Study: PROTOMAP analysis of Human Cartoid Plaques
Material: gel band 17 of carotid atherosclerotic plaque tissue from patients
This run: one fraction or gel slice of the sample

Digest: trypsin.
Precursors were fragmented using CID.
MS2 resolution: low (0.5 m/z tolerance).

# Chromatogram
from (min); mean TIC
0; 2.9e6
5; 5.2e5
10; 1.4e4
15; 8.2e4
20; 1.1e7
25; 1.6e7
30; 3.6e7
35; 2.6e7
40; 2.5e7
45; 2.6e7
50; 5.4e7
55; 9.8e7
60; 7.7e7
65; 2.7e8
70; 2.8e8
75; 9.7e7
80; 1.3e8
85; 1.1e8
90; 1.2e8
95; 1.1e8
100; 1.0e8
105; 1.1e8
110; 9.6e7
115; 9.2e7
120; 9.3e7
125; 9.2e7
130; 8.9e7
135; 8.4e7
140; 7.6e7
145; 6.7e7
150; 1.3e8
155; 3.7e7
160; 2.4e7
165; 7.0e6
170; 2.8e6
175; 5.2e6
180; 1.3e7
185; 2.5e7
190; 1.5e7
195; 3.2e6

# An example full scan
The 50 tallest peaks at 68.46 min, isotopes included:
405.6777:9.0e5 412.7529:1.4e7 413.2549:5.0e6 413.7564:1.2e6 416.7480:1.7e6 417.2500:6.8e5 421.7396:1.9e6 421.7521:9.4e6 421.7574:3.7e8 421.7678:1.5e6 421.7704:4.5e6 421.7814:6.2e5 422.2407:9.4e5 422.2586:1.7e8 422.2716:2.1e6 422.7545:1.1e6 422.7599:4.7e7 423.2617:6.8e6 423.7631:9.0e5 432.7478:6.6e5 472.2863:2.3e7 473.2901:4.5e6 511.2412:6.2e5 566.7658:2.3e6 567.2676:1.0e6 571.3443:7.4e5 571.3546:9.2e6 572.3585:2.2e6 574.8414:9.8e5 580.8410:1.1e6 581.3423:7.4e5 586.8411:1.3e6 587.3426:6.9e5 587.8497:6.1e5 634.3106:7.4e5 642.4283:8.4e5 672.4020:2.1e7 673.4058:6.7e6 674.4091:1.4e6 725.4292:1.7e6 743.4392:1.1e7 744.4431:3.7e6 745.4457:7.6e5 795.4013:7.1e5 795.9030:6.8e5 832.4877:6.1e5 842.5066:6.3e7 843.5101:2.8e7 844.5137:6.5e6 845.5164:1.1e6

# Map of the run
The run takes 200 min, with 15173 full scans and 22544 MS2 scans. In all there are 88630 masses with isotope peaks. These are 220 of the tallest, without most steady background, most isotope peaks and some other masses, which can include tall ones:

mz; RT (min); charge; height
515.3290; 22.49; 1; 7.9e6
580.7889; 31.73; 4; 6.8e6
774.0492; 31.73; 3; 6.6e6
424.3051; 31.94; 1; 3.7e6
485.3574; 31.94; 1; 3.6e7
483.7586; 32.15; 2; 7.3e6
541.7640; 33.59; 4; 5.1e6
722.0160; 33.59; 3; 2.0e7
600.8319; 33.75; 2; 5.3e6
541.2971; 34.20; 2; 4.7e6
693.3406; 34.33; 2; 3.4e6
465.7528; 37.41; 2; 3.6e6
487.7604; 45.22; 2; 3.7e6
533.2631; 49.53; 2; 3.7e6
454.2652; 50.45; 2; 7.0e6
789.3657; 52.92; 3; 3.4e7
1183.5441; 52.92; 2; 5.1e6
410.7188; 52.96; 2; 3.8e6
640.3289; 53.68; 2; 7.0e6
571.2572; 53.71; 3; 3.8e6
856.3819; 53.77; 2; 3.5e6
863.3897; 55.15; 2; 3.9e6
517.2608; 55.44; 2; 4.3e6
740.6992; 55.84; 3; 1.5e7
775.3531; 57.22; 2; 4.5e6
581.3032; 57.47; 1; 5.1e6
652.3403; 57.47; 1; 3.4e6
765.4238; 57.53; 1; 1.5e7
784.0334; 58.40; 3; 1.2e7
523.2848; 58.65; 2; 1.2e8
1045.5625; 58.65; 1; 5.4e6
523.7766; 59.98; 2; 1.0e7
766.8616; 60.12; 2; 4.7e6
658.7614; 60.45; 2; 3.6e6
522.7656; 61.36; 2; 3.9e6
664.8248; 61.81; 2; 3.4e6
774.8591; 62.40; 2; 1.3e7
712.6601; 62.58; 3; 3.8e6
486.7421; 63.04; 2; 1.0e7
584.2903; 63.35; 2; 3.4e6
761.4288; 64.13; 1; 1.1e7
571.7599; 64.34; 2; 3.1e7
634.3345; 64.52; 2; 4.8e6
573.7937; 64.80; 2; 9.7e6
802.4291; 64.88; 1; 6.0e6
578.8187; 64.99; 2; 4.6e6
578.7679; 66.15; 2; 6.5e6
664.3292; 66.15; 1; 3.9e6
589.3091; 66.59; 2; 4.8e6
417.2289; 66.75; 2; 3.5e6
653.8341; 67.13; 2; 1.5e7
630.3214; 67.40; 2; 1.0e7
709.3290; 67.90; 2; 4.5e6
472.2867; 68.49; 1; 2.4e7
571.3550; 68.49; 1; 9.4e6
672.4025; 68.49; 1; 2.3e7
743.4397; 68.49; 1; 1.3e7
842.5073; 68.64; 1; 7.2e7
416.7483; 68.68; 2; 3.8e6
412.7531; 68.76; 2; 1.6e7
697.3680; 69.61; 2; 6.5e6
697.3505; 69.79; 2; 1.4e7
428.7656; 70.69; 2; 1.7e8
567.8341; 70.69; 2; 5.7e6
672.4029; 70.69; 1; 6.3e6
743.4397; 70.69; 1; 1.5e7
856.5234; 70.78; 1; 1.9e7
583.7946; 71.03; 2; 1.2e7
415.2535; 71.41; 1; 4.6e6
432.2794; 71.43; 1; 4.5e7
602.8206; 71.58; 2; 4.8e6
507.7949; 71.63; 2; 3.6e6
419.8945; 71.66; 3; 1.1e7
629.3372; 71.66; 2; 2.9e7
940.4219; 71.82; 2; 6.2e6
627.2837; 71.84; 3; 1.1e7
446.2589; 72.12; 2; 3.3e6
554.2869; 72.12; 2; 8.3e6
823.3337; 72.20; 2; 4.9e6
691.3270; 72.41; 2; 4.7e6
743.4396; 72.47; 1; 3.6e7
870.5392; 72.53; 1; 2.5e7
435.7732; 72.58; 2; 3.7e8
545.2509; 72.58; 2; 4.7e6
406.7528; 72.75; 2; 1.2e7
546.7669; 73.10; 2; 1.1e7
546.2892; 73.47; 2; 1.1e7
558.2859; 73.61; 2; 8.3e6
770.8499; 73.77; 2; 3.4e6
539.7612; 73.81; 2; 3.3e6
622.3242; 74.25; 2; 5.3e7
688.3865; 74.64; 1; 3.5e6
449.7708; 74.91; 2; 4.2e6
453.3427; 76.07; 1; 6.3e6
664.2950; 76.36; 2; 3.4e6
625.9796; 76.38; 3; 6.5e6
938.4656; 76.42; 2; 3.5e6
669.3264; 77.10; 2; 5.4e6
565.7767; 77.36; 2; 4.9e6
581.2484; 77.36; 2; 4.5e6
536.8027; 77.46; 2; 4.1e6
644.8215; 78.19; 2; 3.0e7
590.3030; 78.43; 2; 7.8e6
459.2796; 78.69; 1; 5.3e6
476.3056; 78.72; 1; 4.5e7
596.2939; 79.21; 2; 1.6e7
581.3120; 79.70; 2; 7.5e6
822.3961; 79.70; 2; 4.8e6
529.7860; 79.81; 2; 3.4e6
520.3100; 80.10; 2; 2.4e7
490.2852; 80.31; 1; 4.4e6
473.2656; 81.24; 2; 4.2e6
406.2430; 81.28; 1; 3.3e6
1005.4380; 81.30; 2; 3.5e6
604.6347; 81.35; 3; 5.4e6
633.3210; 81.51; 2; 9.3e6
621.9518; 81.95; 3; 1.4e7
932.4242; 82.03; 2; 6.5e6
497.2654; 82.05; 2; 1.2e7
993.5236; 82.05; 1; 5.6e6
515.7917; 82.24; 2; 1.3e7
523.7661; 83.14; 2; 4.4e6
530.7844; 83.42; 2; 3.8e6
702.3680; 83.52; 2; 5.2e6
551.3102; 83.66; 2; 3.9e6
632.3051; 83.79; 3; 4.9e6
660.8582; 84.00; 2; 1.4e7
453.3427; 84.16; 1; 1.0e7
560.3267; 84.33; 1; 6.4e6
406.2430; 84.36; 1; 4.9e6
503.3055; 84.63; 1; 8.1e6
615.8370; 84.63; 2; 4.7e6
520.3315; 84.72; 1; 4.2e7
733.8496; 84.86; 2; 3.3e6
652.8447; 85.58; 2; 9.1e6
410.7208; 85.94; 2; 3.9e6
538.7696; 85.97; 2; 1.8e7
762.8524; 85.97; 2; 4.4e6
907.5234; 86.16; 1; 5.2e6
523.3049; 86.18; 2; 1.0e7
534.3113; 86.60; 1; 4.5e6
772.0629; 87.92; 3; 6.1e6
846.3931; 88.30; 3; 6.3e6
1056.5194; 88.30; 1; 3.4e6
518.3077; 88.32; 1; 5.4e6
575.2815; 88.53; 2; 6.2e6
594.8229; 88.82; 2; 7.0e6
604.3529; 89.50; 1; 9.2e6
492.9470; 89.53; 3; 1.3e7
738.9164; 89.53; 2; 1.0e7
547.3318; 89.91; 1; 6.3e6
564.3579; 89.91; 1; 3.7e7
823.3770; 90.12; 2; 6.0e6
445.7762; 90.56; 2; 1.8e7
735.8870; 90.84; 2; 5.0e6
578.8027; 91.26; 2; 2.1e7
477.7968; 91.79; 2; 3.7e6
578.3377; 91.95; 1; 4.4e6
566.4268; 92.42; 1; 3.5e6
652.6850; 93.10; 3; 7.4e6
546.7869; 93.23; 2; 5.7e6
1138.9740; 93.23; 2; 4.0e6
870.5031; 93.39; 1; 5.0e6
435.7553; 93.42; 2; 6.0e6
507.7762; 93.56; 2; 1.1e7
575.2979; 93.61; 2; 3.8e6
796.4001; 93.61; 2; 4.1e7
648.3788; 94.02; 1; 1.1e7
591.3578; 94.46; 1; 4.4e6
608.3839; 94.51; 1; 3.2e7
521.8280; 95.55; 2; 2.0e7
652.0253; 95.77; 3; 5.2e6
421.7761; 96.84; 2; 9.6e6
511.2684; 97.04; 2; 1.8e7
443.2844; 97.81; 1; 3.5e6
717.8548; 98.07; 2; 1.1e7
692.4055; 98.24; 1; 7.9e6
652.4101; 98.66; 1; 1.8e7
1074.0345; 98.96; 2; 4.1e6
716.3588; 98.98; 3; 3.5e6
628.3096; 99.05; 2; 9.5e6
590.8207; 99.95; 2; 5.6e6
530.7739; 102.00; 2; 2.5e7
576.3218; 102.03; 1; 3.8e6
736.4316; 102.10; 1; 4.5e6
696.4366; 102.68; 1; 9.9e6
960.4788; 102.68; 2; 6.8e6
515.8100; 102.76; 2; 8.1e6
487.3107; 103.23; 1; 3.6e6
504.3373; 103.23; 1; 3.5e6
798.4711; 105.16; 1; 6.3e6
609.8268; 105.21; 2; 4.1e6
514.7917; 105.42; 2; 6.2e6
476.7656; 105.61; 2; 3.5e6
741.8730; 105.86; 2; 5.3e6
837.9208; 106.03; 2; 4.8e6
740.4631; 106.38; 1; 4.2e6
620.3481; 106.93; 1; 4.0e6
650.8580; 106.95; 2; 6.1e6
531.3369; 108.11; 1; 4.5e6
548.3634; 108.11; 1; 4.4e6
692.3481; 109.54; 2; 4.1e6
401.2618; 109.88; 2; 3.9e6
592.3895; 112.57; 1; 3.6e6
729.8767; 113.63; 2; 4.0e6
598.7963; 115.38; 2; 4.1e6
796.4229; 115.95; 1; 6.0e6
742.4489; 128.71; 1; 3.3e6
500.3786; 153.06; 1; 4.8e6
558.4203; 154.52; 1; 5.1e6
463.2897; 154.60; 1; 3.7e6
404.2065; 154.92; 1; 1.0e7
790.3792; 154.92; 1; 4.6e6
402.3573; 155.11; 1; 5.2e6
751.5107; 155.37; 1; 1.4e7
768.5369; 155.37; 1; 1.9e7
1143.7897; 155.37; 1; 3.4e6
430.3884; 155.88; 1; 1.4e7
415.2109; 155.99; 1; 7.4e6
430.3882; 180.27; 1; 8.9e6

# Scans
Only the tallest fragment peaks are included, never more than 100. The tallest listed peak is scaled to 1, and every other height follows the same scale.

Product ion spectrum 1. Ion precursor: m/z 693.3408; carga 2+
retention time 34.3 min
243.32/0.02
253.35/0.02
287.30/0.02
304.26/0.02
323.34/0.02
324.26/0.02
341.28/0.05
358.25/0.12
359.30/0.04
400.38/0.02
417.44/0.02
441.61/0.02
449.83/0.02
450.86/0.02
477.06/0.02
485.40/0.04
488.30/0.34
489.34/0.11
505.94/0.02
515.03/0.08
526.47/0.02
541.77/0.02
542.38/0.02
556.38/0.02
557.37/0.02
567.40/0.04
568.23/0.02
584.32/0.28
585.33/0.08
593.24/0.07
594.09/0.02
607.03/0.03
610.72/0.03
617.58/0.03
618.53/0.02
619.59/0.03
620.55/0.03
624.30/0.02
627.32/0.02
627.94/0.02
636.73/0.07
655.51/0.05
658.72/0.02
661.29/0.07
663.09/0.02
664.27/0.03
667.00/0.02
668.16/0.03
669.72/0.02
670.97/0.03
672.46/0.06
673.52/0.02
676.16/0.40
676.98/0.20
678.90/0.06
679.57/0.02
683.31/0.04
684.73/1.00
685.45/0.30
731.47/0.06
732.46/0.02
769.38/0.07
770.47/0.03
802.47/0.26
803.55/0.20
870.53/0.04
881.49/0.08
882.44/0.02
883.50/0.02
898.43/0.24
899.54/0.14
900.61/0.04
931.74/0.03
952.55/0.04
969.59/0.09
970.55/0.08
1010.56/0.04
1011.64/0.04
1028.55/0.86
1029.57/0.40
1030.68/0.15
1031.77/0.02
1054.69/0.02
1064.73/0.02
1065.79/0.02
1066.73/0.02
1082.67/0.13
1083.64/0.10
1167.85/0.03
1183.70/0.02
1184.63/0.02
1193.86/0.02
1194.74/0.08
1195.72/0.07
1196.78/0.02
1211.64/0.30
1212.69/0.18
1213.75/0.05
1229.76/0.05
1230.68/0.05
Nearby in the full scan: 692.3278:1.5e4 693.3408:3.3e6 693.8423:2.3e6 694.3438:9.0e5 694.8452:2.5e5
Leading candidate: NSRPEANEALER
ID confidence: 0.99
Matched peaks:
* 304.26 = y2
* 417.44 = y3
* 488.30 = y4
* 731.47 = y6
* 802.47 = y7
* 1028.55 = y9
* 1184.63 = y10
* 358.25 = b3
* 584.32 = b5
* 655.51 = b6
* 769.38 = b7
* 898.43 = b8
* 969.59 = b9
* 1082.67 = b10
* 1211.64 = b11
* 1010.56 = y9-H2O
* 341.28 = b3-NH3
* 567.40 = b5-NH3
* 881.49 = b8-NH3
* 952.55 = b9-NH3
* 556.38 = a5
* 684.73 = prec-H2O++
* 359.30 = b3 isotope
* 489.34 = y4 isotope
* 568.23 = b5-NH3 isotope
* 585.33 = b5 isotope
* 732.46 = y6 isotope
* 770.47 = b7 isotope
* 882.44 = b8-NH3 isotope
* 899.54 = b8 isotope
* 1029.57 = y9 isotope
* 1083.64 = b10 isotope
* 1212.69 = b11 isotope

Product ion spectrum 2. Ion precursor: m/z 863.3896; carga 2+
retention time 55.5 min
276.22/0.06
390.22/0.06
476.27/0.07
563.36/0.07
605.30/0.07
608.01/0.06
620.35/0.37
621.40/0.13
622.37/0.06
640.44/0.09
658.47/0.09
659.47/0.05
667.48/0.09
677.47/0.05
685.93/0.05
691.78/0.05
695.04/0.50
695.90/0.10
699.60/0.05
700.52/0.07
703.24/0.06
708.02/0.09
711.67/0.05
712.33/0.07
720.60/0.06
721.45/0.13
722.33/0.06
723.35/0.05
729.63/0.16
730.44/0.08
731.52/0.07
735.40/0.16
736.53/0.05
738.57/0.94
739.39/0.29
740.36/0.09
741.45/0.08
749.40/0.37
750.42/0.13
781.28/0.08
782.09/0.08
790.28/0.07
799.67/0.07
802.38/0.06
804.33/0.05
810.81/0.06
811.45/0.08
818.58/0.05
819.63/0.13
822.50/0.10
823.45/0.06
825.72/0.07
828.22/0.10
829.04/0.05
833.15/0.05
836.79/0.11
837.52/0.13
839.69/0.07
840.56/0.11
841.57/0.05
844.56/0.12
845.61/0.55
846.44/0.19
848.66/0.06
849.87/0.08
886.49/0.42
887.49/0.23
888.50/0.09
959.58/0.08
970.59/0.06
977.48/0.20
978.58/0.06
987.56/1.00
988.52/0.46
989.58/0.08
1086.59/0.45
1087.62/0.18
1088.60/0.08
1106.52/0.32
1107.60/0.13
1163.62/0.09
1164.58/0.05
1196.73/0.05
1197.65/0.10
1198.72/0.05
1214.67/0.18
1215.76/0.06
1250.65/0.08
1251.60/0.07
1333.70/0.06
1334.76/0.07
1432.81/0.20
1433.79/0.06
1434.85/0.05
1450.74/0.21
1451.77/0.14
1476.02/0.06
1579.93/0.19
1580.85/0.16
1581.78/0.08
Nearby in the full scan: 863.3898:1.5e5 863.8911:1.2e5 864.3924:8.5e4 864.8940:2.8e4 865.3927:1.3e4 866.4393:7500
Leading candidate: SYSC(pam)QVTHEGSTVEK
ID confidence: 0.75
Matched peaks:
* 276.22 = y2
* 476.27 = y4
* 563.36 = y5
* 620.35 = y6
* 749.40 = y7
* 886.49 = y8
* 987.56 = y9
* 1086.59 = y10
* 1214.67 = y11
* 608.01 = y11++
* 695.04 = y12++
* 738.57 = y13++
* 640.44 = b5
* 739.39 = b6
* 840.56 = b7
* 977.48 = b8
* 1106.52 = b9
* 1163.62 = b10
* 1250.65 = b11
* 1450.74 = b13
* 970.59 = y9-NH3
* 1196.73 = y11-H2O
* 1197.65 = y11-NH3
* 721.45 = b6-H2O
* 822.50 = b7-H2O
* 959.58 = b8-H2O
* 1333.70 = b12-H2O
* 621.40 = y6 isotope
* 740.36 = b6 isotope
* 750.42 = y7 isotope
* 841.57 = b7 isotope
* 887.49 = y8 isotope
* 978.58 = b8 isotope
* 988.52 = y9 isotope
* 1087.62 = y10 isotope
* 1107.60 = b9 isotope
* 1164.58 = b10 isotope
* 1198.72 = y11-NH3 isotope
* 1215.76 = y11 isotope
* 1251.60 = b11 isotope
* 1451.77 = b13 isotope

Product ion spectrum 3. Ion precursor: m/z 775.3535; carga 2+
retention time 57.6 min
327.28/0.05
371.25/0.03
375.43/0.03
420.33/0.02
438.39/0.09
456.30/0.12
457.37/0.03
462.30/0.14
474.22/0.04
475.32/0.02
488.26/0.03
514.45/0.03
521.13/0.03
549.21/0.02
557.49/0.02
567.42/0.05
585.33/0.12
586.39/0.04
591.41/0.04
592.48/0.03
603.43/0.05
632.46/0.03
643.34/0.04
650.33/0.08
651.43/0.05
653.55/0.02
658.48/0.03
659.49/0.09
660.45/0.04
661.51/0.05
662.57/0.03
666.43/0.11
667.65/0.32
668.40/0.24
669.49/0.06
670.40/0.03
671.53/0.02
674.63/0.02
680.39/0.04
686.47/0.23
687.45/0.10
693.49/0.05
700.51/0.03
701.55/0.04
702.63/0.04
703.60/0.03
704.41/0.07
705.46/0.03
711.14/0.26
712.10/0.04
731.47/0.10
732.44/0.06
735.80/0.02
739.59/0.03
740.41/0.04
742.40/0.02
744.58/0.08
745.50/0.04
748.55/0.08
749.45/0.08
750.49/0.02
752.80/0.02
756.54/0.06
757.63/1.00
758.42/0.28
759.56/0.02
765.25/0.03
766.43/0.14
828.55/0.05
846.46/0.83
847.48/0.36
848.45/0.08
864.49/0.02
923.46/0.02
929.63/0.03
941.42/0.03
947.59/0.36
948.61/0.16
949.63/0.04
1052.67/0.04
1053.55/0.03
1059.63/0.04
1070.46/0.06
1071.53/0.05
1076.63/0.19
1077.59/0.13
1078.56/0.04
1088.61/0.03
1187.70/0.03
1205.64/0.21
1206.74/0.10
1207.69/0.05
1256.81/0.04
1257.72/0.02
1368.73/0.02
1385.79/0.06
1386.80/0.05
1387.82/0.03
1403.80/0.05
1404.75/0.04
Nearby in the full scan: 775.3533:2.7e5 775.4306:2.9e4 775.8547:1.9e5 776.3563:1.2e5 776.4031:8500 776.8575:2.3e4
Leading candidate: ESKEETPGTEWEK
ID confidence: 0.99
Matched peaks:
* 462.30 = y3
* 591.41 = y4
* 749.45 = y6
* 846.46 = y7
* 947.59 = y8
* 1076.63 = y9
* 1205.64 = y10
* 667.65 = y11++
* 711.14 = y12++
* 704.41 = b6
* 1088.61 = b10
* 731.47 = y6-H2O
* 828.55 = y7-H2O
* 929.63 = y8-H2O
* 1059.63 = y9-NH3
* 1187.70 = y10-H2O
* 327.28 = b3-H2O
* 456.30 = b4-H2O
* 585.33 = b5-H2O
* 686.47 = b6-H2O
* 941.42 = b9-H2O
* 1070.46 = b10-H2O
* 766.43 = prec-H2O++
* 687.45 = b6-H2O isotope
* 705.46 = b6 isotope
* 750.49 = y6 isotope
* 847.48 = y7 isotope
* 948.61 = y8 isotope
* 1077.59 = y9 isotope
* 1206.74 = y10 isotope

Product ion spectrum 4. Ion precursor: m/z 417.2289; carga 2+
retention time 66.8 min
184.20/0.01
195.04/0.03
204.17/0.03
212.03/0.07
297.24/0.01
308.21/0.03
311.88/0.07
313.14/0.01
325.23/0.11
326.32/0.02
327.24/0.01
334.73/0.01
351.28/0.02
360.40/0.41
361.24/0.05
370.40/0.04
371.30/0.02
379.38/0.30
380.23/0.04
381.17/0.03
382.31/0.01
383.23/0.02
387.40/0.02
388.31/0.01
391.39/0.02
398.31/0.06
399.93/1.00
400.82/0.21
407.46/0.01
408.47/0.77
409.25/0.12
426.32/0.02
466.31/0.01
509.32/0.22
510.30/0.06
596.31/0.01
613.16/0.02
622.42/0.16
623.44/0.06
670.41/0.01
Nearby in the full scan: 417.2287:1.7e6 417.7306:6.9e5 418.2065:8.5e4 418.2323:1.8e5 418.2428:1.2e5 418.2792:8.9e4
Leading candidate: NPITGFGK
ID confidence: 0.99
Matched peaks:
* 204.17 = y2
* 351.28 = y3
* 509.32 = y5
* 622.42 = y6
* 311.88 = y6++
* 360.40 = y7++
* 212.03 = b2
* 325.23 = b3
* 426.32 = b4
* 195.04 = b2-NH3
* 308.21 = b3-NH3
* 398.31 = a4
* 408.47 = prec-H2O++
* 510.30 = y5 isotope
* 623.44 = y6 isotope

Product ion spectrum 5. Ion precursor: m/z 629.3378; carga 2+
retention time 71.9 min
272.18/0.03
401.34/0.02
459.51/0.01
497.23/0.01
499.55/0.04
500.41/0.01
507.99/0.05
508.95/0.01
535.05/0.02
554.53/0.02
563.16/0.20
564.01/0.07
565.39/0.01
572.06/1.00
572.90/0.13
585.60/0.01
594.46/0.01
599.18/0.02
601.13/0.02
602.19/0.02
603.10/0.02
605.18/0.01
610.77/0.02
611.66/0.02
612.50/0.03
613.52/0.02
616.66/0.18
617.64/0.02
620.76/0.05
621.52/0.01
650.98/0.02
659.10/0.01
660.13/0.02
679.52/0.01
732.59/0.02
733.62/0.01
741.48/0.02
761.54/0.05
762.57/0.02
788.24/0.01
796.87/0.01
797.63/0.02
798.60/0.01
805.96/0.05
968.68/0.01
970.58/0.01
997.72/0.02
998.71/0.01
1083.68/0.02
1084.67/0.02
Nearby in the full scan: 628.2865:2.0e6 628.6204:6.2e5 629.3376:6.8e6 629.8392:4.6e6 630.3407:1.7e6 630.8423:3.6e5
Leading candidate: DQPRPAFSAIR
ID confidence: 0.99
Matched peaks:
* 761.54 = y7
* 507.99 = y9++
* 572.06 = y10++
* 1083.68 = b10
* 563.16 = y10-H2O++
* 762.57 = y7 isotope
* 1084.67 = b10 isotope

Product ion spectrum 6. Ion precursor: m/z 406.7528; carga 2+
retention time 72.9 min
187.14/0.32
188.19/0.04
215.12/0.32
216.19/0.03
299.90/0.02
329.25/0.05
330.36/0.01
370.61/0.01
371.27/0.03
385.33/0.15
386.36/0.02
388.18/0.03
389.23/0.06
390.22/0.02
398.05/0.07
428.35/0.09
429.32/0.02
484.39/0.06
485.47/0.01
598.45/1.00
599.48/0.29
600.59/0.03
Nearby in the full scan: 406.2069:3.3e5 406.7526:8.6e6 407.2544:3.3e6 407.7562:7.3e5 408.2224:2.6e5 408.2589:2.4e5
Leading candidate: TINVPLR
ID confidence: 0.90
Matched peaks:
* 385.33 = y3
* 484.39 = y4
* 598.45 = y5
* 215.12 = b2
* 329.25 = b3
* 428.35 = b4
* 187.14 = a2
* 398.05 = prec-H2O++
* 386.36 = y3 isotope
* 429.32 = b4 isotope
* 485.47 = y4 isotope
* 599.48 = y5 isotope

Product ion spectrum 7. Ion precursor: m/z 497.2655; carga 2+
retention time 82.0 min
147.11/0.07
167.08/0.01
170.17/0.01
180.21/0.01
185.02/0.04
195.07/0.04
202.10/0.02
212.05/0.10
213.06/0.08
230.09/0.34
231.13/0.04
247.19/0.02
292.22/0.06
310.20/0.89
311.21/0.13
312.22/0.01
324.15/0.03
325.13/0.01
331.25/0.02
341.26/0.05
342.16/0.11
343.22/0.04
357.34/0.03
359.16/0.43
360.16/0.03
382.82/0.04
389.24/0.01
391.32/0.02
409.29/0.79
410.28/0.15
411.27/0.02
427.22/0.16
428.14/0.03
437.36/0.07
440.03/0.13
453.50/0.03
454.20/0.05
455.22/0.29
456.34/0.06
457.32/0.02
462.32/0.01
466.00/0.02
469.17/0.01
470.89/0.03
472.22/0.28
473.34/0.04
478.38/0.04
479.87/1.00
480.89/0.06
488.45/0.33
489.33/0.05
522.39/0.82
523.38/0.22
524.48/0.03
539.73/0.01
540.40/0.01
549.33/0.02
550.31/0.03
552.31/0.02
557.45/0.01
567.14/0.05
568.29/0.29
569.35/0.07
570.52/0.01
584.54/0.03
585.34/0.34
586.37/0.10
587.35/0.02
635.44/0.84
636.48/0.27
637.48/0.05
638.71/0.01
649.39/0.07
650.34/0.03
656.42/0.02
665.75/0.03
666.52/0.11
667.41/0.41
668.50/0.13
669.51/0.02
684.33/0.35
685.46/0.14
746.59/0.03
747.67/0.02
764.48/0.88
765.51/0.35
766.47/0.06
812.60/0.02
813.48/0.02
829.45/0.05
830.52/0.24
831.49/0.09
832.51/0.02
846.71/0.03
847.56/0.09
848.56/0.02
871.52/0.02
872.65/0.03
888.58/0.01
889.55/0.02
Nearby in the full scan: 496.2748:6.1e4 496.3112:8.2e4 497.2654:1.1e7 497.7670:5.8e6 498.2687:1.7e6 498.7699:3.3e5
Leading candidate: DNELLVYK
ID confidence: 0.99
Matched peaks:
* 147.11 = y1
* 310.20 = y2
* 409.29 = y3
* 522.39 = y4
* 635.44 = y5
* 764.48 = y6
* 440.03 = y7++
* 230.09 = b2
* 359.16 = b3
* 472.22 = b4
* 585.34 = b5
* 684.33 = b6
* 847.56 = b7
* 292.22 = y2-H2O
* 212.05 = b2-H2O
* 341.26 = b3-H2O
* 342.16 = b3-NH3
* 454.20 = b4-H2O
* 455.22 = b4-NH3
* 568.29 = b5-NH3
* 829.45 = b7-H2O
* 488.45 = prec-H2O++
* 360.16 = b3 isotope
* 410.28 = y3 isotope
* 456.34 = b4-NH3 isotope
* 473.34 = b4 isotope
* 523.38 = y4 isotope
* 569.35 = b5-NH3 isotope
* 586.37 = b5 isotope
* 636.48 = y5 isotope
* 685.46 = b6 isotope
* 765.51 = y6 isotope
* 848.56 = b7 isotope

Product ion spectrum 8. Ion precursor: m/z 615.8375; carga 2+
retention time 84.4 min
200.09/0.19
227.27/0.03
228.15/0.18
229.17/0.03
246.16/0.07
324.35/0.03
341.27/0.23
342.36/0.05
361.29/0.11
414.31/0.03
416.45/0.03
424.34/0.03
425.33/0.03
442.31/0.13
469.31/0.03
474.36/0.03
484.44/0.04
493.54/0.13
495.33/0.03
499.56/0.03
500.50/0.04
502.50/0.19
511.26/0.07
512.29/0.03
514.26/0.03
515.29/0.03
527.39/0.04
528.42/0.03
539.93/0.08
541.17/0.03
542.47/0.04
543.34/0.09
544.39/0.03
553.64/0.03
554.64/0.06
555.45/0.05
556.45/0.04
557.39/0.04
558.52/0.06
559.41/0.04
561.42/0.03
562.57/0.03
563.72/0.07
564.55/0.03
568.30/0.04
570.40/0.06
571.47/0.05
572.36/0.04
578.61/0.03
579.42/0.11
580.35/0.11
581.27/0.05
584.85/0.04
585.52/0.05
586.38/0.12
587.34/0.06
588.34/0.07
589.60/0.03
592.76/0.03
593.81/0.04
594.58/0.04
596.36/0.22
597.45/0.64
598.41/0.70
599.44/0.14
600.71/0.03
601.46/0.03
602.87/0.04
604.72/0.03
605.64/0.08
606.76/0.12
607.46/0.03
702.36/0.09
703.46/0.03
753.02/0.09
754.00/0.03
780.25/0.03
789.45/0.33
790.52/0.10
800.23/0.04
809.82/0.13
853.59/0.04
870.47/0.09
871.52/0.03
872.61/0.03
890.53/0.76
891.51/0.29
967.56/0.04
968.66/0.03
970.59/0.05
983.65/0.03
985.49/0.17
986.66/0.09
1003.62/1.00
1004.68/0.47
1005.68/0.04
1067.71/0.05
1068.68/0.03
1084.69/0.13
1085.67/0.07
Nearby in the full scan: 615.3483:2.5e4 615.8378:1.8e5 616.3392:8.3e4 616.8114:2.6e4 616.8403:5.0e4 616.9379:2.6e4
Leading candidate: NILTSNNIDVK
ID confidence: 0.99
Matched peaks:
* 246.16 = y2
* 361.29 = y3
* 474.36 = y4
* 588.34 = y5
* 702.36 = y6
* 789.45 = y7
* 890.53 = y8
* 1003.62 = y9
* 502.50 = y9++
* 228.15 = b2
* 341.27 = b3
* 442.31 = b4
* 870.47 = b8
* 985.49 = b9
* 1084.69 = b10
* 570.40 = y5-H2O
* 424.34 = b4-H2O
* 425.33 = b4-NH3
* 511.26 = b5-H2O
* 967.56 = b9-H2O
* 200.09 = a2
* 414.31 = a4
* 606.76 = prec-H2O++
* 703.46 = y6 isotope
* 790.52 = y7 isotope
* 871.52 = b8 isotope
* 891.51 = y8 isotope
* 968.66 = b9-H2O isotope
* 986.66 = b9 isotope
* 1004.68 = y9 isotope
* 1085.67 = b10 isotope

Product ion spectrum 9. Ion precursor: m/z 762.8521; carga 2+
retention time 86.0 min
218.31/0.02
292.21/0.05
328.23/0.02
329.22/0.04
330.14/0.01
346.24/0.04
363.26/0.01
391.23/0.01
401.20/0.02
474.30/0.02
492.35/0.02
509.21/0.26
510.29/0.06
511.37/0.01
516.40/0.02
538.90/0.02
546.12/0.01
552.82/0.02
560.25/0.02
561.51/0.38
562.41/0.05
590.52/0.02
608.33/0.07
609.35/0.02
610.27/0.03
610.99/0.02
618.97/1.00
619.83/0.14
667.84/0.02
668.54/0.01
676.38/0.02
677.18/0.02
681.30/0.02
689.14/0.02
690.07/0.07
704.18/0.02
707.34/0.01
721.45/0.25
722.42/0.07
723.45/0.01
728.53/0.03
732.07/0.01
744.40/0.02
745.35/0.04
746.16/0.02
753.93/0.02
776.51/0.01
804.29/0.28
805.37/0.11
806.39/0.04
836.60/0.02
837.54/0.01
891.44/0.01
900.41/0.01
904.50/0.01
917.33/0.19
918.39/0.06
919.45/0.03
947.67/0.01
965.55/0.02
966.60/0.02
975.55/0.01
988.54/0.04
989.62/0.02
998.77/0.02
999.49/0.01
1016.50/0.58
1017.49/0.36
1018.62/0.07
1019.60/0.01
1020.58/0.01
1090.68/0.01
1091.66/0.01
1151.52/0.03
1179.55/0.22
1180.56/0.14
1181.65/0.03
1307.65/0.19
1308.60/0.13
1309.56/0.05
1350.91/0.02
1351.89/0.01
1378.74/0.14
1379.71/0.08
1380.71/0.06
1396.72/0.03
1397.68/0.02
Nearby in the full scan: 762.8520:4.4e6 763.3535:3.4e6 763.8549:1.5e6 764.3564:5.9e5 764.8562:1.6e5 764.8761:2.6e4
Leading candidate: (ac)-MDDREDLVYQAK
ID confidence: 0.99
Matched peaks:
* 346.24 = y3
* 509.21 = y4
* 608.33 = y5
* 721.45 = y6
* 836.60 = y7
* 965.55 = y8
* 561.51 = y9++
* 618.97 = y10++
* 676.38 = y11++
* 560.25 = b4
* 804.29 = b6
* 917.33 = b7
* 1016.50 = b8
* 1179.55 = b9
* 1307.65 = b10
* 1378.74 = b11
* 328.23 = y3-H2O
* 329.22 = y3-NH3
* 492.35 = y4-NH3
* 988.54 = a8
* 1151.52 = a9
* 753.93 = prec-H2O++
* 510.29 = y4 isotope
* 609.35 = y5 isotope
* 722.42 = y6 isotope
* 805.37 = b6 isotope
* 837.54 = y7 isotope
* 918.39 = b7 isotope
* 966.60 = y8 isotope
* 1017.49 = b8 isotope
* 1180.56 = b9 isotope
* 1308.60 = b10 isotope
* 1379.71 = b11 isotope

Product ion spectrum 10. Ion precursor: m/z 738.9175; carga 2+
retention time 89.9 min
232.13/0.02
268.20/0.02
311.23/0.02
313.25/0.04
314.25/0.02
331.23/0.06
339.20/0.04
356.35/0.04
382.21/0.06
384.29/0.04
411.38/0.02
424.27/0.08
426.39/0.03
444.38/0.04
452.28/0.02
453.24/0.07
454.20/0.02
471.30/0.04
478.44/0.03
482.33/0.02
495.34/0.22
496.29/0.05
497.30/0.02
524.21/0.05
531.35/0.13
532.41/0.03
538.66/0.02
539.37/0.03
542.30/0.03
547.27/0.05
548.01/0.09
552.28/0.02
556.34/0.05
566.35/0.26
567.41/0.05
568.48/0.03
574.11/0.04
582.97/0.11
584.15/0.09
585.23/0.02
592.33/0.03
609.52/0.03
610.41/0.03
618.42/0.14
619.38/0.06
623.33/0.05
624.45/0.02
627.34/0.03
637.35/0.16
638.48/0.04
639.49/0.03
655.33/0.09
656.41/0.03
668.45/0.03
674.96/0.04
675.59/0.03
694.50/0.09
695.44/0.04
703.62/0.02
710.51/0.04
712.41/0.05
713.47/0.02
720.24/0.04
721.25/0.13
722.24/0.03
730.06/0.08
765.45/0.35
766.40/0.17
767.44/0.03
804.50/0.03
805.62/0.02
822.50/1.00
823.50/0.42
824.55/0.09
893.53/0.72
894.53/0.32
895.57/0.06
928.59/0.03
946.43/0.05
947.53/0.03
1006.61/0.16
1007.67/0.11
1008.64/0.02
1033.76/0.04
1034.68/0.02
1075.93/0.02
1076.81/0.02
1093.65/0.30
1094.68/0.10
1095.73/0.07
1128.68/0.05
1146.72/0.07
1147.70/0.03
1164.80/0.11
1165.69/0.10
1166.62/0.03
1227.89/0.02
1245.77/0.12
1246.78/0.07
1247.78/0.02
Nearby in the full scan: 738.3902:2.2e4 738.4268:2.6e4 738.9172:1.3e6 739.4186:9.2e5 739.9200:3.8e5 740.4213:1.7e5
Leading candidate: AGLAASLAGPHSIVGR
ID confidence: 0.99
Matched peaks:
* 232.13 = y2
* 331.23 = y3
* 444.38 = y4
* 531.35 = y5
* 668.45 = y6
* 765.45 = y7
* 822.50 = y8
* 893.53 = y9
* 1006.61 = y10
* 1093.65 = y11
* 1164.80 = y12
* 582.97 = y12++
* 618.42 = y13++
* 384.29 = b5
* 471.30 = b6
* 655.33 = b8
* 712.41 = b9
* 1245.77 = b14
* 426.39 = y4-H2O
* 804.50 = y8-H2O
* 453.24 = b6-H2O
* 566.35 = b7-H2O
* 637.35 = b8-H2O
* 928.59 = b11-H2O
* 1128.68 = b13-H2O
* 356.35 = a5
* 556.34 = a7
* 694.50 = b9-H2O or y15-H2O++
* 454.20 = b6-H2O isotope
* 532.41 = y5 isotope
* 567.41 = b7-H2O isotope
* 638.48 = b8-H2O isotope
* 656.41 = b8 isotope
* 713.47 = b9 isotope
* 766.40 = y7 isotope
* 823.50 = y8 isotope
* 894.53 = y9 isotope
* 1007.67 = y10 isotope
* 1094.68 = y11 isotope
* 1165.69 = y12 isotope
* 1246.78 = b14 isotope

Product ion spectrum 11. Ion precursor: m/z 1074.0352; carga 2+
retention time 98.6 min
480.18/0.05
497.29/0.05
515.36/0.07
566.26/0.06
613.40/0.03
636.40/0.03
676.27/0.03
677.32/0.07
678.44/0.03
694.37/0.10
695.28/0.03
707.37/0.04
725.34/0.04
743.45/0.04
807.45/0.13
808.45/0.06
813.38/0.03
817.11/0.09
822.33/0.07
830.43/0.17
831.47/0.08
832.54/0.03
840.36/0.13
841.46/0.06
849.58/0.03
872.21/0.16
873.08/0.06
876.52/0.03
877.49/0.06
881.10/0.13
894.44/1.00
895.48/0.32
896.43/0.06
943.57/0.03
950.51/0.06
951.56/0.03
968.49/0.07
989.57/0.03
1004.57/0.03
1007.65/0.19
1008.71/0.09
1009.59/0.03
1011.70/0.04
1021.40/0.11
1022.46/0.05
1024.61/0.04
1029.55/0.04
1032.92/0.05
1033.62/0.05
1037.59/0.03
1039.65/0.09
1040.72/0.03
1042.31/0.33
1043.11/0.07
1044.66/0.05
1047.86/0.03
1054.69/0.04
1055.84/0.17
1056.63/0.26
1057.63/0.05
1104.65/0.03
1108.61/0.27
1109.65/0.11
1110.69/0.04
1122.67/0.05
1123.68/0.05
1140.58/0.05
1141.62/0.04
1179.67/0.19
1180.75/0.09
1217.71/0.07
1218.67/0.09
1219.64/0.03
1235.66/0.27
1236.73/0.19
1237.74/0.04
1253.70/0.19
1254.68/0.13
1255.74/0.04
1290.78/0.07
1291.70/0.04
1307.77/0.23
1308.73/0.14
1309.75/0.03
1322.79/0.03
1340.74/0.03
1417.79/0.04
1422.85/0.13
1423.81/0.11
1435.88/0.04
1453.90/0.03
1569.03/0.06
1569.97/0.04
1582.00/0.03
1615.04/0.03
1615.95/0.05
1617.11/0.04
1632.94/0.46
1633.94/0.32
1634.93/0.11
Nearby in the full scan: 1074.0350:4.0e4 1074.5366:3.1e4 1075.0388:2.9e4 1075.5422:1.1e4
Leading candidate: LGTDQPLDQATISLQM(ox)GTNK
ID confidence: 0.99
Matched peaks:
* 566.26 = y5
* 694.37 = y6
* 807.45 = y7
* 894.44 = y8
* 1007.65 = y9
* 1108.61 = y10
* 1179.67 = y11
* 1307.77 = y12
* 1422.85 = y13
* 1632.94 = y15
* 817.11 = y15++
* 881.10 = y16++
* 515.36 = b5
* 725.34 = b7
* 840.36 = b8
* 968.49 = b9
* 1039.65 = b10
* 1140.58 = b11
* 1253.70 = b12
* 1340.74 = b13
* 1453.90 = b14
* 1582.00 = b15
* 676.27 = y6-H2O
* 677.32 = y6-NH3
* 876.52 = y8-H2O
* 877.49 = y8-NH3
* 1290.78 = y12-NH3
* 1615.95 = y15-NH3
* 872.21 = y16-H2O++
* 497.29 = b5-H2O
* 707.37 = b7-H2O
* 822.33 = b8-H2O
* 950.51 = b9-H2O
* 1122.67 = b11-H2O
* 1235.66 = b12-H2O
* 1322.79 = b13-H2O
* 1435.88 = b14-H2O
* 678.44 = y6-NH3 isotope
* 695.28 = y6 isotope
* 808.45 = y7 isotope
* 841.46 = b8 isotope
* 895.48 = y8 isotope
* 1008.71 = y9 isotope
* 1040.72 = b10 isotope
* 1109.65 = y10 isotope
* 1141.62 = b11 isotope
* 1180.75 = y11 isotope
* 1254.68 = b12 isotope
* 1291.70 = y12-NH3 isotope
* 1308.73 = y12 isotope
* 1423.81 = y13 isotope
* 1617.11 = y15-NH3 isotope
* 1633.94 = y15 isotope

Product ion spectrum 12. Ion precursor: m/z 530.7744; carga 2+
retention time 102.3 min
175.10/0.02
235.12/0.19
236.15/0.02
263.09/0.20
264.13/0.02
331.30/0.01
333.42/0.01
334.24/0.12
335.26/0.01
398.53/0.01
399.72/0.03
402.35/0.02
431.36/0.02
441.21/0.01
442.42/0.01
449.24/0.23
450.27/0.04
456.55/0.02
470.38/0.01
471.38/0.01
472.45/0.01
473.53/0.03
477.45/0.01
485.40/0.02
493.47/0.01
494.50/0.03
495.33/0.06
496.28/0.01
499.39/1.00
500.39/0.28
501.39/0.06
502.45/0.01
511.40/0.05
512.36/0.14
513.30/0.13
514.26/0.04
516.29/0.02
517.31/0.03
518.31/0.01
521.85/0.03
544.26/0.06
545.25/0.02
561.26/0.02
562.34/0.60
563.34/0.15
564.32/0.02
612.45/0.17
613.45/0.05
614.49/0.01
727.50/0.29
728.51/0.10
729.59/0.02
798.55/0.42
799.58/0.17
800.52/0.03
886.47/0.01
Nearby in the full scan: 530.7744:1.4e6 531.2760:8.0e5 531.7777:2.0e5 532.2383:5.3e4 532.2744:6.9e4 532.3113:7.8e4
Leading candidate: DFADIPNLR
ID confidence: 0.99
Matched peaks:
* 402.35 = y3
* 499.39 = y4
* 612.45 = y5
* 727.50 = y6
* 798.55 = y7
* 399.72 = y7++
* 473.53 = y8++
* 263.09 = b2
* 334.24 = b3
* 449.24 = b4
* 562.34 = b5
* 431.36 = b4-H2O
* 544.26 = b5-H2O
* 235.12 = a2
* 521.85 = prec-H2O++
* 450.27 = b4 isotope
* 500.39 = y4 isotope
* 545.25 = b5-H2O isotope
* 563.34 = b5 isotope
* 613.45 = y5 isotope
* 728.51 = y6 isotope
* 799.58 = y7 isotope

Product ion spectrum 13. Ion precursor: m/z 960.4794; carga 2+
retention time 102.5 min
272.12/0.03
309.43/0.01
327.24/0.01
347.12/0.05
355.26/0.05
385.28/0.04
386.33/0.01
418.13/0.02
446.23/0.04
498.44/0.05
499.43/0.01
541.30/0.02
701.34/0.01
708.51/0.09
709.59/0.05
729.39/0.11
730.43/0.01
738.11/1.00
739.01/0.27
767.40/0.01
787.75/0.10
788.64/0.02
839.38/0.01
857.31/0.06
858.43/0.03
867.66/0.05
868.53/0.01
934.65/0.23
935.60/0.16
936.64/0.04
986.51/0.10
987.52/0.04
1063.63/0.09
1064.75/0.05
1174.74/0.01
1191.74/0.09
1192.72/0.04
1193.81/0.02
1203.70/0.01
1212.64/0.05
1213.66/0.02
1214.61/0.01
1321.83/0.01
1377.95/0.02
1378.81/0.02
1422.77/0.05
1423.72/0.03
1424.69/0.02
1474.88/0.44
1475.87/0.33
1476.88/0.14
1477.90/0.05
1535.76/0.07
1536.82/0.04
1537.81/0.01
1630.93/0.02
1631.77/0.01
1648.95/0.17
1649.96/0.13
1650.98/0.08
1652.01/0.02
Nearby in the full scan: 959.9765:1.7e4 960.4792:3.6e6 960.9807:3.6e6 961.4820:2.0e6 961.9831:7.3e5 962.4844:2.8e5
Leading candidate: GEC(cam)VPGEQEPEPILIPR
ID confidence: 0.99
Matched peaks:
* 272.12 = y2
* 385.28 = y3
* 498.44 = y4
* 708.51 = y6
* 934.65 = y8
* 1063.63 = y9
* 1191.74 = y10
* 1474.88 = y13
* 738.11 = y13++
* 787.75 = y14++
* 867.66 = y15++
* 347.12 = b3
* 446.23 = b4
* 729.39 = b7
* 857.31 = b8
* 986.51 = b9
* 1212.64 = b11
* 1422.77 = b13
* 1535.76 = b14
* 1648.95 = b15
* 839.38 = b8-H2O
* 418.13 = a4
* 386.33 = y3 isotope
* 499.43 = y4 isotope
* 709.59 = y6 isotope
* 730.43 = b7 isotope
* 858.43 = b8 isotope
* 935.60 = y8 isotope
* 987.52 = b9 isotope
* 1064.75 = y9 isotope
* 1192.72 = y10 isotope
* 1213.66 = b11 isotope
* 1423.72 = b13 isotope
* 1475.87 = y13 isotope
* 1536.82 = b14 isotope
* 1649.96 = b15 isotope

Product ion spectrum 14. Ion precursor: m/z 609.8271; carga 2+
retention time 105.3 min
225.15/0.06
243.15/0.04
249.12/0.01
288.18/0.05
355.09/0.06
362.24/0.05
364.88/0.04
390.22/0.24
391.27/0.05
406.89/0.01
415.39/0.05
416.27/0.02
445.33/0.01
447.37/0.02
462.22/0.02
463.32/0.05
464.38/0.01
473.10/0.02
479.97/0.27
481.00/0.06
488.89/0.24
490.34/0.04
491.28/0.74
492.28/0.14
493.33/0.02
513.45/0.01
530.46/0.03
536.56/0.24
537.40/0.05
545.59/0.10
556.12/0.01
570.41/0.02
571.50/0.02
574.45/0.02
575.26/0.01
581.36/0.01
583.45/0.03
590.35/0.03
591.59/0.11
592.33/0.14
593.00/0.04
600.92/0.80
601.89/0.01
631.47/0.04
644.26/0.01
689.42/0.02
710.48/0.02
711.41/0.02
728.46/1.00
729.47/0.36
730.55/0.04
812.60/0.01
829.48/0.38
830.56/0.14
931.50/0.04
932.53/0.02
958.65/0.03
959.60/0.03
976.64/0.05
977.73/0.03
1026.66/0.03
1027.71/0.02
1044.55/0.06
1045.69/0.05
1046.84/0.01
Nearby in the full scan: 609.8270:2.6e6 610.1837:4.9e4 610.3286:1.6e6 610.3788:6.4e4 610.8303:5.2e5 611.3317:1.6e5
Leading candidate: (ac)-SIFTPTNQIR
ID confidence: 0.99
Matched peaks:
* 288.18 = y2
* 416.27 = y3
* 530.46 = y4
* 631.47 = y5
* 728.46 = y6
* 364.88 = y6++
* 829.48 = y7
* 415.39 = y7++
* 976.64 = y8
* 488.89 = y8++
* 545.59 = y9++
* 243.15 = b2
* 390.22 = b3
* 491.28 = b4
* 689.42 = b6
* 931.50 = b8
* 1044.55 = b9
* 710.48 = y6-H2O
* 479.97 = y8-H2O++
* 536.56 = y9-H2O++
* 225.15 = b2-H2O
* 570.41 = b5-H2O
* 1026.66 = b9-H2O
* 362.24 = a3
* 463.32 = a4
* 600.92 = prec-H2O++
* 391.27 = b3 isotope
* 492.28 = b4 isotope
* 729.47 = y6 isotope
* 830.56 = y7 isotope
* 932.53 = b8 isotope
* 977.73 = y8 isotope
* 1027.71 = b9-H2O isotope
* 1045.69 = b9 isotope

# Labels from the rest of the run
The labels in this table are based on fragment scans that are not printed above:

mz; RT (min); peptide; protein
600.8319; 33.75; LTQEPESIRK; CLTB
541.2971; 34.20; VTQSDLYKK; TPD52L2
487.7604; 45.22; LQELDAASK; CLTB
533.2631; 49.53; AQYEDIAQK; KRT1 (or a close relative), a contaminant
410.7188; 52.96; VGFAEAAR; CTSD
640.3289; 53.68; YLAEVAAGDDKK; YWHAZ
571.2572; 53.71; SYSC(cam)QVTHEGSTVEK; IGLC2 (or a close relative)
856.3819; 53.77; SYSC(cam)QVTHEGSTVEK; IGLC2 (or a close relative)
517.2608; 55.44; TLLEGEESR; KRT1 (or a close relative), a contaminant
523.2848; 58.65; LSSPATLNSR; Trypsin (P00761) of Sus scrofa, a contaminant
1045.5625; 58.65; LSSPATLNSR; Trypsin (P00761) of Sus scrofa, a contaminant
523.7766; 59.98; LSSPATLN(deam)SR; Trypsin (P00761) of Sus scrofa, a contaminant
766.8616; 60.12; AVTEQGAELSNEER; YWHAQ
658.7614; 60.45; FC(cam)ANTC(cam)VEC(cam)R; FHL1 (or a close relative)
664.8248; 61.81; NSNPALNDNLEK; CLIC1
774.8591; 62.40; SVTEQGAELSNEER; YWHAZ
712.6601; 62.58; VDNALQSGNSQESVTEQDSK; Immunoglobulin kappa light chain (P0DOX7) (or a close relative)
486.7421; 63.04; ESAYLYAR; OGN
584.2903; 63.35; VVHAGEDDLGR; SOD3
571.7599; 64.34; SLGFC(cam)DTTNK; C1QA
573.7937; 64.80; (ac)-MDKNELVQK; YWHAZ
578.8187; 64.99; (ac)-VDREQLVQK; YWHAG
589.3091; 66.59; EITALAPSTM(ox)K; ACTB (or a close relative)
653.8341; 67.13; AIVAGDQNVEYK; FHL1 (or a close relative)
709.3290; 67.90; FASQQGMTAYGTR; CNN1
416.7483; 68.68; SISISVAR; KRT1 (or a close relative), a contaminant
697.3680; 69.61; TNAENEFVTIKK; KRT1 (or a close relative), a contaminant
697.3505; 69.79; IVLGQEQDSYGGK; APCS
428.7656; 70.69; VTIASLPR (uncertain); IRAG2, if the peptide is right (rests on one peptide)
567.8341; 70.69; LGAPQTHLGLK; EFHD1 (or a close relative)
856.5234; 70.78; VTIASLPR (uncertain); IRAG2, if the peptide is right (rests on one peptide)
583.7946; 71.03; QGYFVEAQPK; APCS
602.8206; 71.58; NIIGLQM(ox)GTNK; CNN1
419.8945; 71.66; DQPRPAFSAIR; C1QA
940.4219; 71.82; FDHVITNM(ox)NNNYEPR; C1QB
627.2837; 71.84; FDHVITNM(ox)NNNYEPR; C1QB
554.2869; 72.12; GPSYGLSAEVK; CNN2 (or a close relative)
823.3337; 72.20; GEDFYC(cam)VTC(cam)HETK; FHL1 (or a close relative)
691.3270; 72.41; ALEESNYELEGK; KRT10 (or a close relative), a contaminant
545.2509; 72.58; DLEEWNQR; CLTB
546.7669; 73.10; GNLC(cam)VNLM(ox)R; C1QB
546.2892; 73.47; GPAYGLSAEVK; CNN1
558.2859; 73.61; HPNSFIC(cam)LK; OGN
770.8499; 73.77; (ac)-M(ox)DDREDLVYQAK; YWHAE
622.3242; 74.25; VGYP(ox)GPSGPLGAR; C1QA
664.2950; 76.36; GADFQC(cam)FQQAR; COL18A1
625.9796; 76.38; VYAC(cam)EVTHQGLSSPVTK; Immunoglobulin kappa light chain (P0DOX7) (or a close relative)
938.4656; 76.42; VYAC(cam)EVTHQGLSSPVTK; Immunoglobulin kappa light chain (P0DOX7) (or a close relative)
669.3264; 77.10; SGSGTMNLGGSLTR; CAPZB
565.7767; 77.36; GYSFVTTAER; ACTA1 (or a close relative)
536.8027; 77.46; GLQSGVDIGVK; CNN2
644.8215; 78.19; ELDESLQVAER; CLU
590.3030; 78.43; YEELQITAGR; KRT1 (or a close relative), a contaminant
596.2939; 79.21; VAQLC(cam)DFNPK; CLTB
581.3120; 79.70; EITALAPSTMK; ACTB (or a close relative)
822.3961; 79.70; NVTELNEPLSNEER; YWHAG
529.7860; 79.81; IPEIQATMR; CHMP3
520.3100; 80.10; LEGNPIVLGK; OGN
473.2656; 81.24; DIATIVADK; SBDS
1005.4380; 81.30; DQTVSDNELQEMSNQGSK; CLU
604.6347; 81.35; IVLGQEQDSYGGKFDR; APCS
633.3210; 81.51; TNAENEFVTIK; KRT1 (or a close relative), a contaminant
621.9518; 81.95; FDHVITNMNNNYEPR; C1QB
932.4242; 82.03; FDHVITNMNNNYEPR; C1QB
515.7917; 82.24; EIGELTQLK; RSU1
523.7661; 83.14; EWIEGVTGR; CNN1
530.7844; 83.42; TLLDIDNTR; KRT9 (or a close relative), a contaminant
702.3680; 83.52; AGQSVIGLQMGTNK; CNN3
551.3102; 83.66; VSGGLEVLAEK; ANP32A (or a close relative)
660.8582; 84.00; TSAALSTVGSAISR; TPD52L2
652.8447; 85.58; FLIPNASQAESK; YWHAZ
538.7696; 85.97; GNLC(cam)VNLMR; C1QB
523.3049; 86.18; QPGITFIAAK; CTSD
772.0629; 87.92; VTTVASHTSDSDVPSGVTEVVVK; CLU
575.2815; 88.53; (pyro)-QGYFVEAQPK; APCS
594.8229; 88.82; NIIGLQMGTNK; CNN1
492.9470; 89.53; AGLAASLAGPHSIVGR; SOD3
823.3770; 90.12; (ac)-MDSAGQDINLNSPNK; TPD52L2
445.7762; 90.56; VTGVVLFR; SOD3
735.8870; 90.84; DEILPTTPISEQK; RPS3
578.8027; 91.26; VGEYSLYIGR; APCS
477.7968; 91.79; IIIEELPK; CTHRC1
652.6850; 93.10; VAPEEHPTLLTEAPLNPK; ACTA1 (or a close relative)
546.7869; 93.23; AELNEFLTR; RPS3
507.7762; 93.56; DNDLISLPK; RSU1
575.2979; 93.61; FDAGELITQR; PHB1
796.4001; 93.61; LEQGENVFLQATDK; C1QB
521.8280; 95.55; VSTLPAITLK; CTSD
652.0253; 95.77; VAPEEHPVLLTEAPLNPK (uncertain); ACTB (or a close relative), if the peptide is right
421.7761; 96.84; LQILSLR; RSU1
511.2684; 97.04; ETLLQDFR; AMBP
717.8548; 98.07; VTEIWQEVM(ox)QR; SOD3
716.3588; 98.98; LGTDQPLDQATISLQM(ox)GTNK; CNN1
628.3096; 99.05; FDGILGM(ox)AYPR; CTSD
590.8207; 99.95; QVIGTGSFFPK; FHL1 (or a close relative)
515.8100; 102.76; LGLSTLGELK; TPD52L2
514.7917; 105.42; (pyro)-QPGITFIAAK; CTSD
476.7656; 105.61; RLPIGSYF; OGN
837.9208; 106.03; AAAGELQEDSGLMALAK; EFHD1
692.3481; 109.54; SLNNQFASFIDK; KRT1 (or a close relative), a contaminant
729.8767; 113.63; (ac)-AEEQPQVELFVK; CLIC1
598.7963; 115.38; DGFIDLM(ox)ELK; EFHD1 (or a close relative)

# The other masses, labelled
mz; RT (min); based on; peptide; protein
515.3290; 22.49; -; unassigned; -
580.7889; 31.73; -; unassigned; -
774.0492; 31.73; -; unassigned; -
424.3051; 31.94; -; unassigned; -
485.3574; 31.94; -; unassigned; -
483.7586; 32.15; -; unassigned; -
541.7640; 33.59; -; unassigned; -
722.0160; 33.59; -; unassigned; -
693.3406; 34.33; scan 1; NSRPEANEALER; CLIC4
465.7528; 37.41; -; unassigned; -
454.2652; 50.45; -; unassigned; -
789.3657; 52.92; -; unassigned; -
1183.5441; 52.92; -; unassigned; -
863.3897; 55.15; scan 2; SYSC(pam)QVTHEGSTVEK (uncertain); IGLC2 (or a close relative), if the peptide is right
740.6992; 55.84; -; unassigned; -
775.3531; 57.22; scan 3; ESKEETPGTEWEK; CLTB
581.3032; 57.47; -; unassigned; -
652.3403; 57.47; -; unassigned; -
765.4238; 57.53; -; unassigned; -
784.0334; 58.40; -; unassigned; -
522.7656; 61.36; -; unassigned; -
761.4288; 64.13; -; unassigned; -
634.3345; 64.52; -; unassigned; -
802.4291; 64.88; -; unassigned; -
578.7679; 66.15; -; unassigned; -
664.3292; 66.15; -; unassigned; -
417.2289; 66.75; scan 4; NPITGFGK; FHL1 (or a close relative)
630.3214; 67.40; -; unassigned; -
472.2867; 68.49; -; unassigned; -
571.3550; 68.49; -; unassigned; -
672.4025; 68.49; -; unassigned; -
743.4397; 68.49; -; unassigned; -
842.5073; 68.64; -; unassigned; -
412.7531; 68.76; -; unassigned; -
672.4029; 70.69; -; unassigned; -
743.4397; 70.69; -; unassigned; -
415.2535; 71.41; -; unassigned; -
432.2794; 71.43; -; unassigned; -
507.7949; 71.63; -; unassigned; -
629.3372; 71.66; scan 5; DQPRPAFSAIR; C1QA
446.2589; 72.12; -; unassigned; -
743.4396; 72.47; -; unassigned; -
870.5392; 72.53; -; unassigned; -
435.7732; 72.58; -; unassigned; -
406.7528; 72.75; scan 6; TINVPLR; C1QB
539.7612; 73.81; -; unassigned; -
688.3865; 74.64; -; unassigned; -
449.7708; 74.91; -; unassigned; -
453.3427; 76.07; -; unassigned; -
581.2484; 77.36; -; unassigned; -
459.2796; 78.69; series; probably an ethoxylated polymer, in a series with steps of C2H4O; -
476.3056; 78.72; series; probably an ethoxylated polymer, in a series with steps of C2H4O; -
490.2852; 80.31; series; probably an ethoxylated polymer, in a series with steps of C2H4O; -
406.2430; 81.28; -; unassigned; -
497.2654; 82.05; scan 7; DNELLVYK; APCS
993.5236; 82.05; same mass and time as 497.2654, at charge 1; DNELLVYK; APCS
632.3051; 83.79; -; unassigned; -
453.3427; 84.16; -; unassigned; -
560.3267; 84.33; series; probably an ethoxylated polymer, in a series with steps of C2H4O; -
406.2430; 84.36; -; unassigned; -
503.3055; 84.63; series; probably an ethoxylated polymer, in a series with steps of C2H4O; -
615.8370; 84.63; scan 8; NILTSNNIDVK; APOD
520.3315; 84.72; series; probably an ethoxylated polymer, in a series with steps of C2H4O; -
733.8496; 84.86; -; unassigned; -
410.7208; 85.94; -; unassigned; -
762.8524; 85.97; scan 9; (ac)-MDDREDLVYQAK; YWHAE
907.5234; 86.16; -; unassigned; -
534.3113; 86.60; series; probably an ethoxylated polymer, in a series with steps of C2H4O; -
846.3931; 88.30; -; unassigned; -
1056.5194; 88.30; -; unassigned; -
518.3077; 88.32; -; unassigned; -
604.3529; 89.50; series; probably an ethoxylated polymer, in a series with steps of C2H4O; -
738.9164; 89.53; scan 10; AGLAASLAGPHSIVGR; SOD3
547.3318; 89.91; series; probably an ethoxylated polymer, in a series with steps of C2H4O; -
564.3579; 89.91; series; probably an ethoxylated polymer, in a series with steps of C2H4O; -
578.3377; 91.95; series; probably an ethoxylated polymer, in a series with steps of C2H4O; -
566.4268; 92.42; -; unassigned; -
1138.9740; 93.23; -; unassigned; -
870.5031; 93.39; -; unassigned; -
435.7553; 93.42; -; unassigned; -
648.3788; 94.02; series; probably an ethoxylated polymer, in a series with steps of C2H4O; -
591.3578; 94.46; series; probably an ethoxylated polymer, in a series with steps of C2H4O; -
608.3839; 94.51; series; probably an ethoxylated polymer, in a series with steps of C2H4O; -
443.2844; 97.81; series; probably an ethoxylated polymer, in a series with steps of C2H4O; -
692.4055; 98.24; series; probably an ethoxylated polymer, in a series with steps of C2H4O; -
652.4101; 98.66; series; probably an ethoxylated polymer, in a series with steps of C2H4O; -
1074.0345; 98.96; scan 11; LGTDQPLDQATISLQM(ox)GTNK; CNN1
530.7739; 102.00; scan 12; DFADIPNLR; OGN
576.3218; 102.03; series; probably an ethoxylated polymer, in a series with steps of C2H4O; -
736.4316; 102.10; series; probably an ethoxylated polymer, in a series with steps of C2H4O; -
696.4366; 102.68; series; probably an ethoxylated polymer, in a series with steps of C2H4O; -
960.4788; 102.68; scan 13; GEC(cam)VPGEQEPEPILIPR; AMBP
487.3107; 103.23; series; probably an ethoxylated polymer, in a series with steps of C2H4O; -
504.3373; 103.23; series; probably an ethoxylated polymer, in a series with steps of C2H4O; -
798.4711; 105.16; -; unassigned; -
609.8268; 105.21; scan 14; (ac)-SIFTPTNQIR; SBDS
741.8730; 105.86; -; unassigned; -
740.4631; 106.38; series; probably an ethoxylated polymer, in a series with steps of C2H4O; -
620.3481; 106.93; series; probably an ethoxylated polymer, in a series with steps of C2H4O; -
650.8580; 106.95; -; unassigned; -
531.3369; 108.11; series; probably an ethoxylated polymer, in a series with steps of C2H4O; -
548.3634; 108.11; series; probably an ethoxylated polymer, in a series with steps of C2H4O; -
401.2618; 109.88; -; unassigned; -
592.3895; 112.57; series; probably an ethoxylated polymer, in a series with steps of C2H4O; -
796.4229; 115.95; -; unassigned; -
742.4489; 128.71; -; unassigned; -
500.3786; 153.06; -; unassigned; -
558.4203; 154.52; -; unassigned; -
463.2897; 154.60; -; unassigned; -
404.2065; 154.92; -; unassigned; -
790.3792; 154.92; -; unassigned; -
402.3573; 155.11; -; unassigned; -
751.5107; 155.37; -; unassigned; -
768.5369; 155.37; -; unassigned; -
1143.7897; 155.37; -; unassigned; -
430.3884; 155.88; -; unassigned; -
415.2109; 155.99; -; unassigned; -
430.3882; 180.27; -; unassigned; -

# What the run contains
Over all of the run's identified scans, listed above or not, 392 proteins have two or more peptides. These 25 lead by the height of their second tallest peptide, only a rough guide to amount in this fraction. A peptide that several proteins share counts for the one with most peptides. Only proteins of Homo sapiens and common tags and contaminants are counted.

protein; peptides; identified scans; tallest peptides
Trypsin (P00761, Sus scrofa), a common contaminant; 18; 66; 3.7e8 1.2e8 1.6e6
Complement C1q subcomponent subunit B (C1QB, P02746); 8; 49; 4.1e7 4.0e7 1.8e7
Complement C1q subcomponent subunit A (C1QA, P02745); 7; 25; 5.3e7 3.1e7 2.9e7
Mimecan (OGN, P20774); 10; 28; 2.5e7 2.4e7 1.0e7
Cathepsin D (CTSD, P07339); 12; 50; 2.0e7 1.9e7 1.1e7
Extracellular superoxide dismutase [Cu-Zn] (SOD3, P08294); 15; 40; 3.0e7 1.8e7 1.3e7
Serum amyloid P-component (APCS, P02743); 10; 32; 2.1e7 1.4e7 1.2e7
Clusterin (CLU, P10909); 25; 120; 3.0e7 1.3e7 1.1e7
Ras suppressor protein 1 (RSU1, Q15404); 12; 77; 1.3e7 1.1e7 9.6e6
14-3-3 protein zeta/delta (YWHAZ, P63104); 12; 50; 1.3e7 9.7e6 9.1e6
Keratin, type II cytoskeletal 1 (KRT1, P04264), a common contaminant; 59; 208; 9.3e6 9.2e6 7.8e6
Tumor protein D54 (TPD52L2, O43399); 17; 57; 1.4e7 8.1e6 6.0e6
Calponin-1 (CNN1, P51911); 12; 59; 1.1e7 7.0e6 4.5e6
Protein AMBP (AMBP, P02760); 10; 60; 1.8e7 6.8e6 1.5e6
Immunoglobulin kappa light chain (P0DOX7) (or a close relative); 6; 41; 6.5e6 6.0e6 4.2e6
F-actin-capping protein subunit beta (CAPZB, P47756); 25; 180; 1.1e7 5.7e6 5.4e6
Isoform 1 of Four and a half LIM domains protein 1 (FHL1, Q13642-1) (or a close relative); 16; 60; 1.5e7 5.6e6 4.9e6
Clathrin light chain B (CLTB, P09497); 12; 63; 1.6e7 5.3e6 4.7e6
Actin, cytoplasmic 1 (ACTB, P60709); 17; 68; 7.5e6 5.2e6 2.9e6
Small ribosomal subunit protein uS3 (RPS3, P23396); 16; 46; 5.7e6 5.0e6 4.8e6
Actin, alpha skeletal muscle (ACTA1, P68133) (or a close relative); 4; 16; 7.4e6 4.9e6 2.7e6
EF-hand domain-containing protein D1 (EFHD1, Q9BUP0); 22; 123; 5.7e6 4.8e6 4.1e6
14-3-3 protein gamma (YWHAG, P61981); 7; 17; 4.8e6 4.6e6 2.7e6
14-3-3 protein epsilon (YWHAE, P62258); 22; 87; 1.5e7 4.4e6 3.0e6
Calponin-2 (CNN2, Q99439); 12; 51; 8.3e6 4.1e6 1.6e6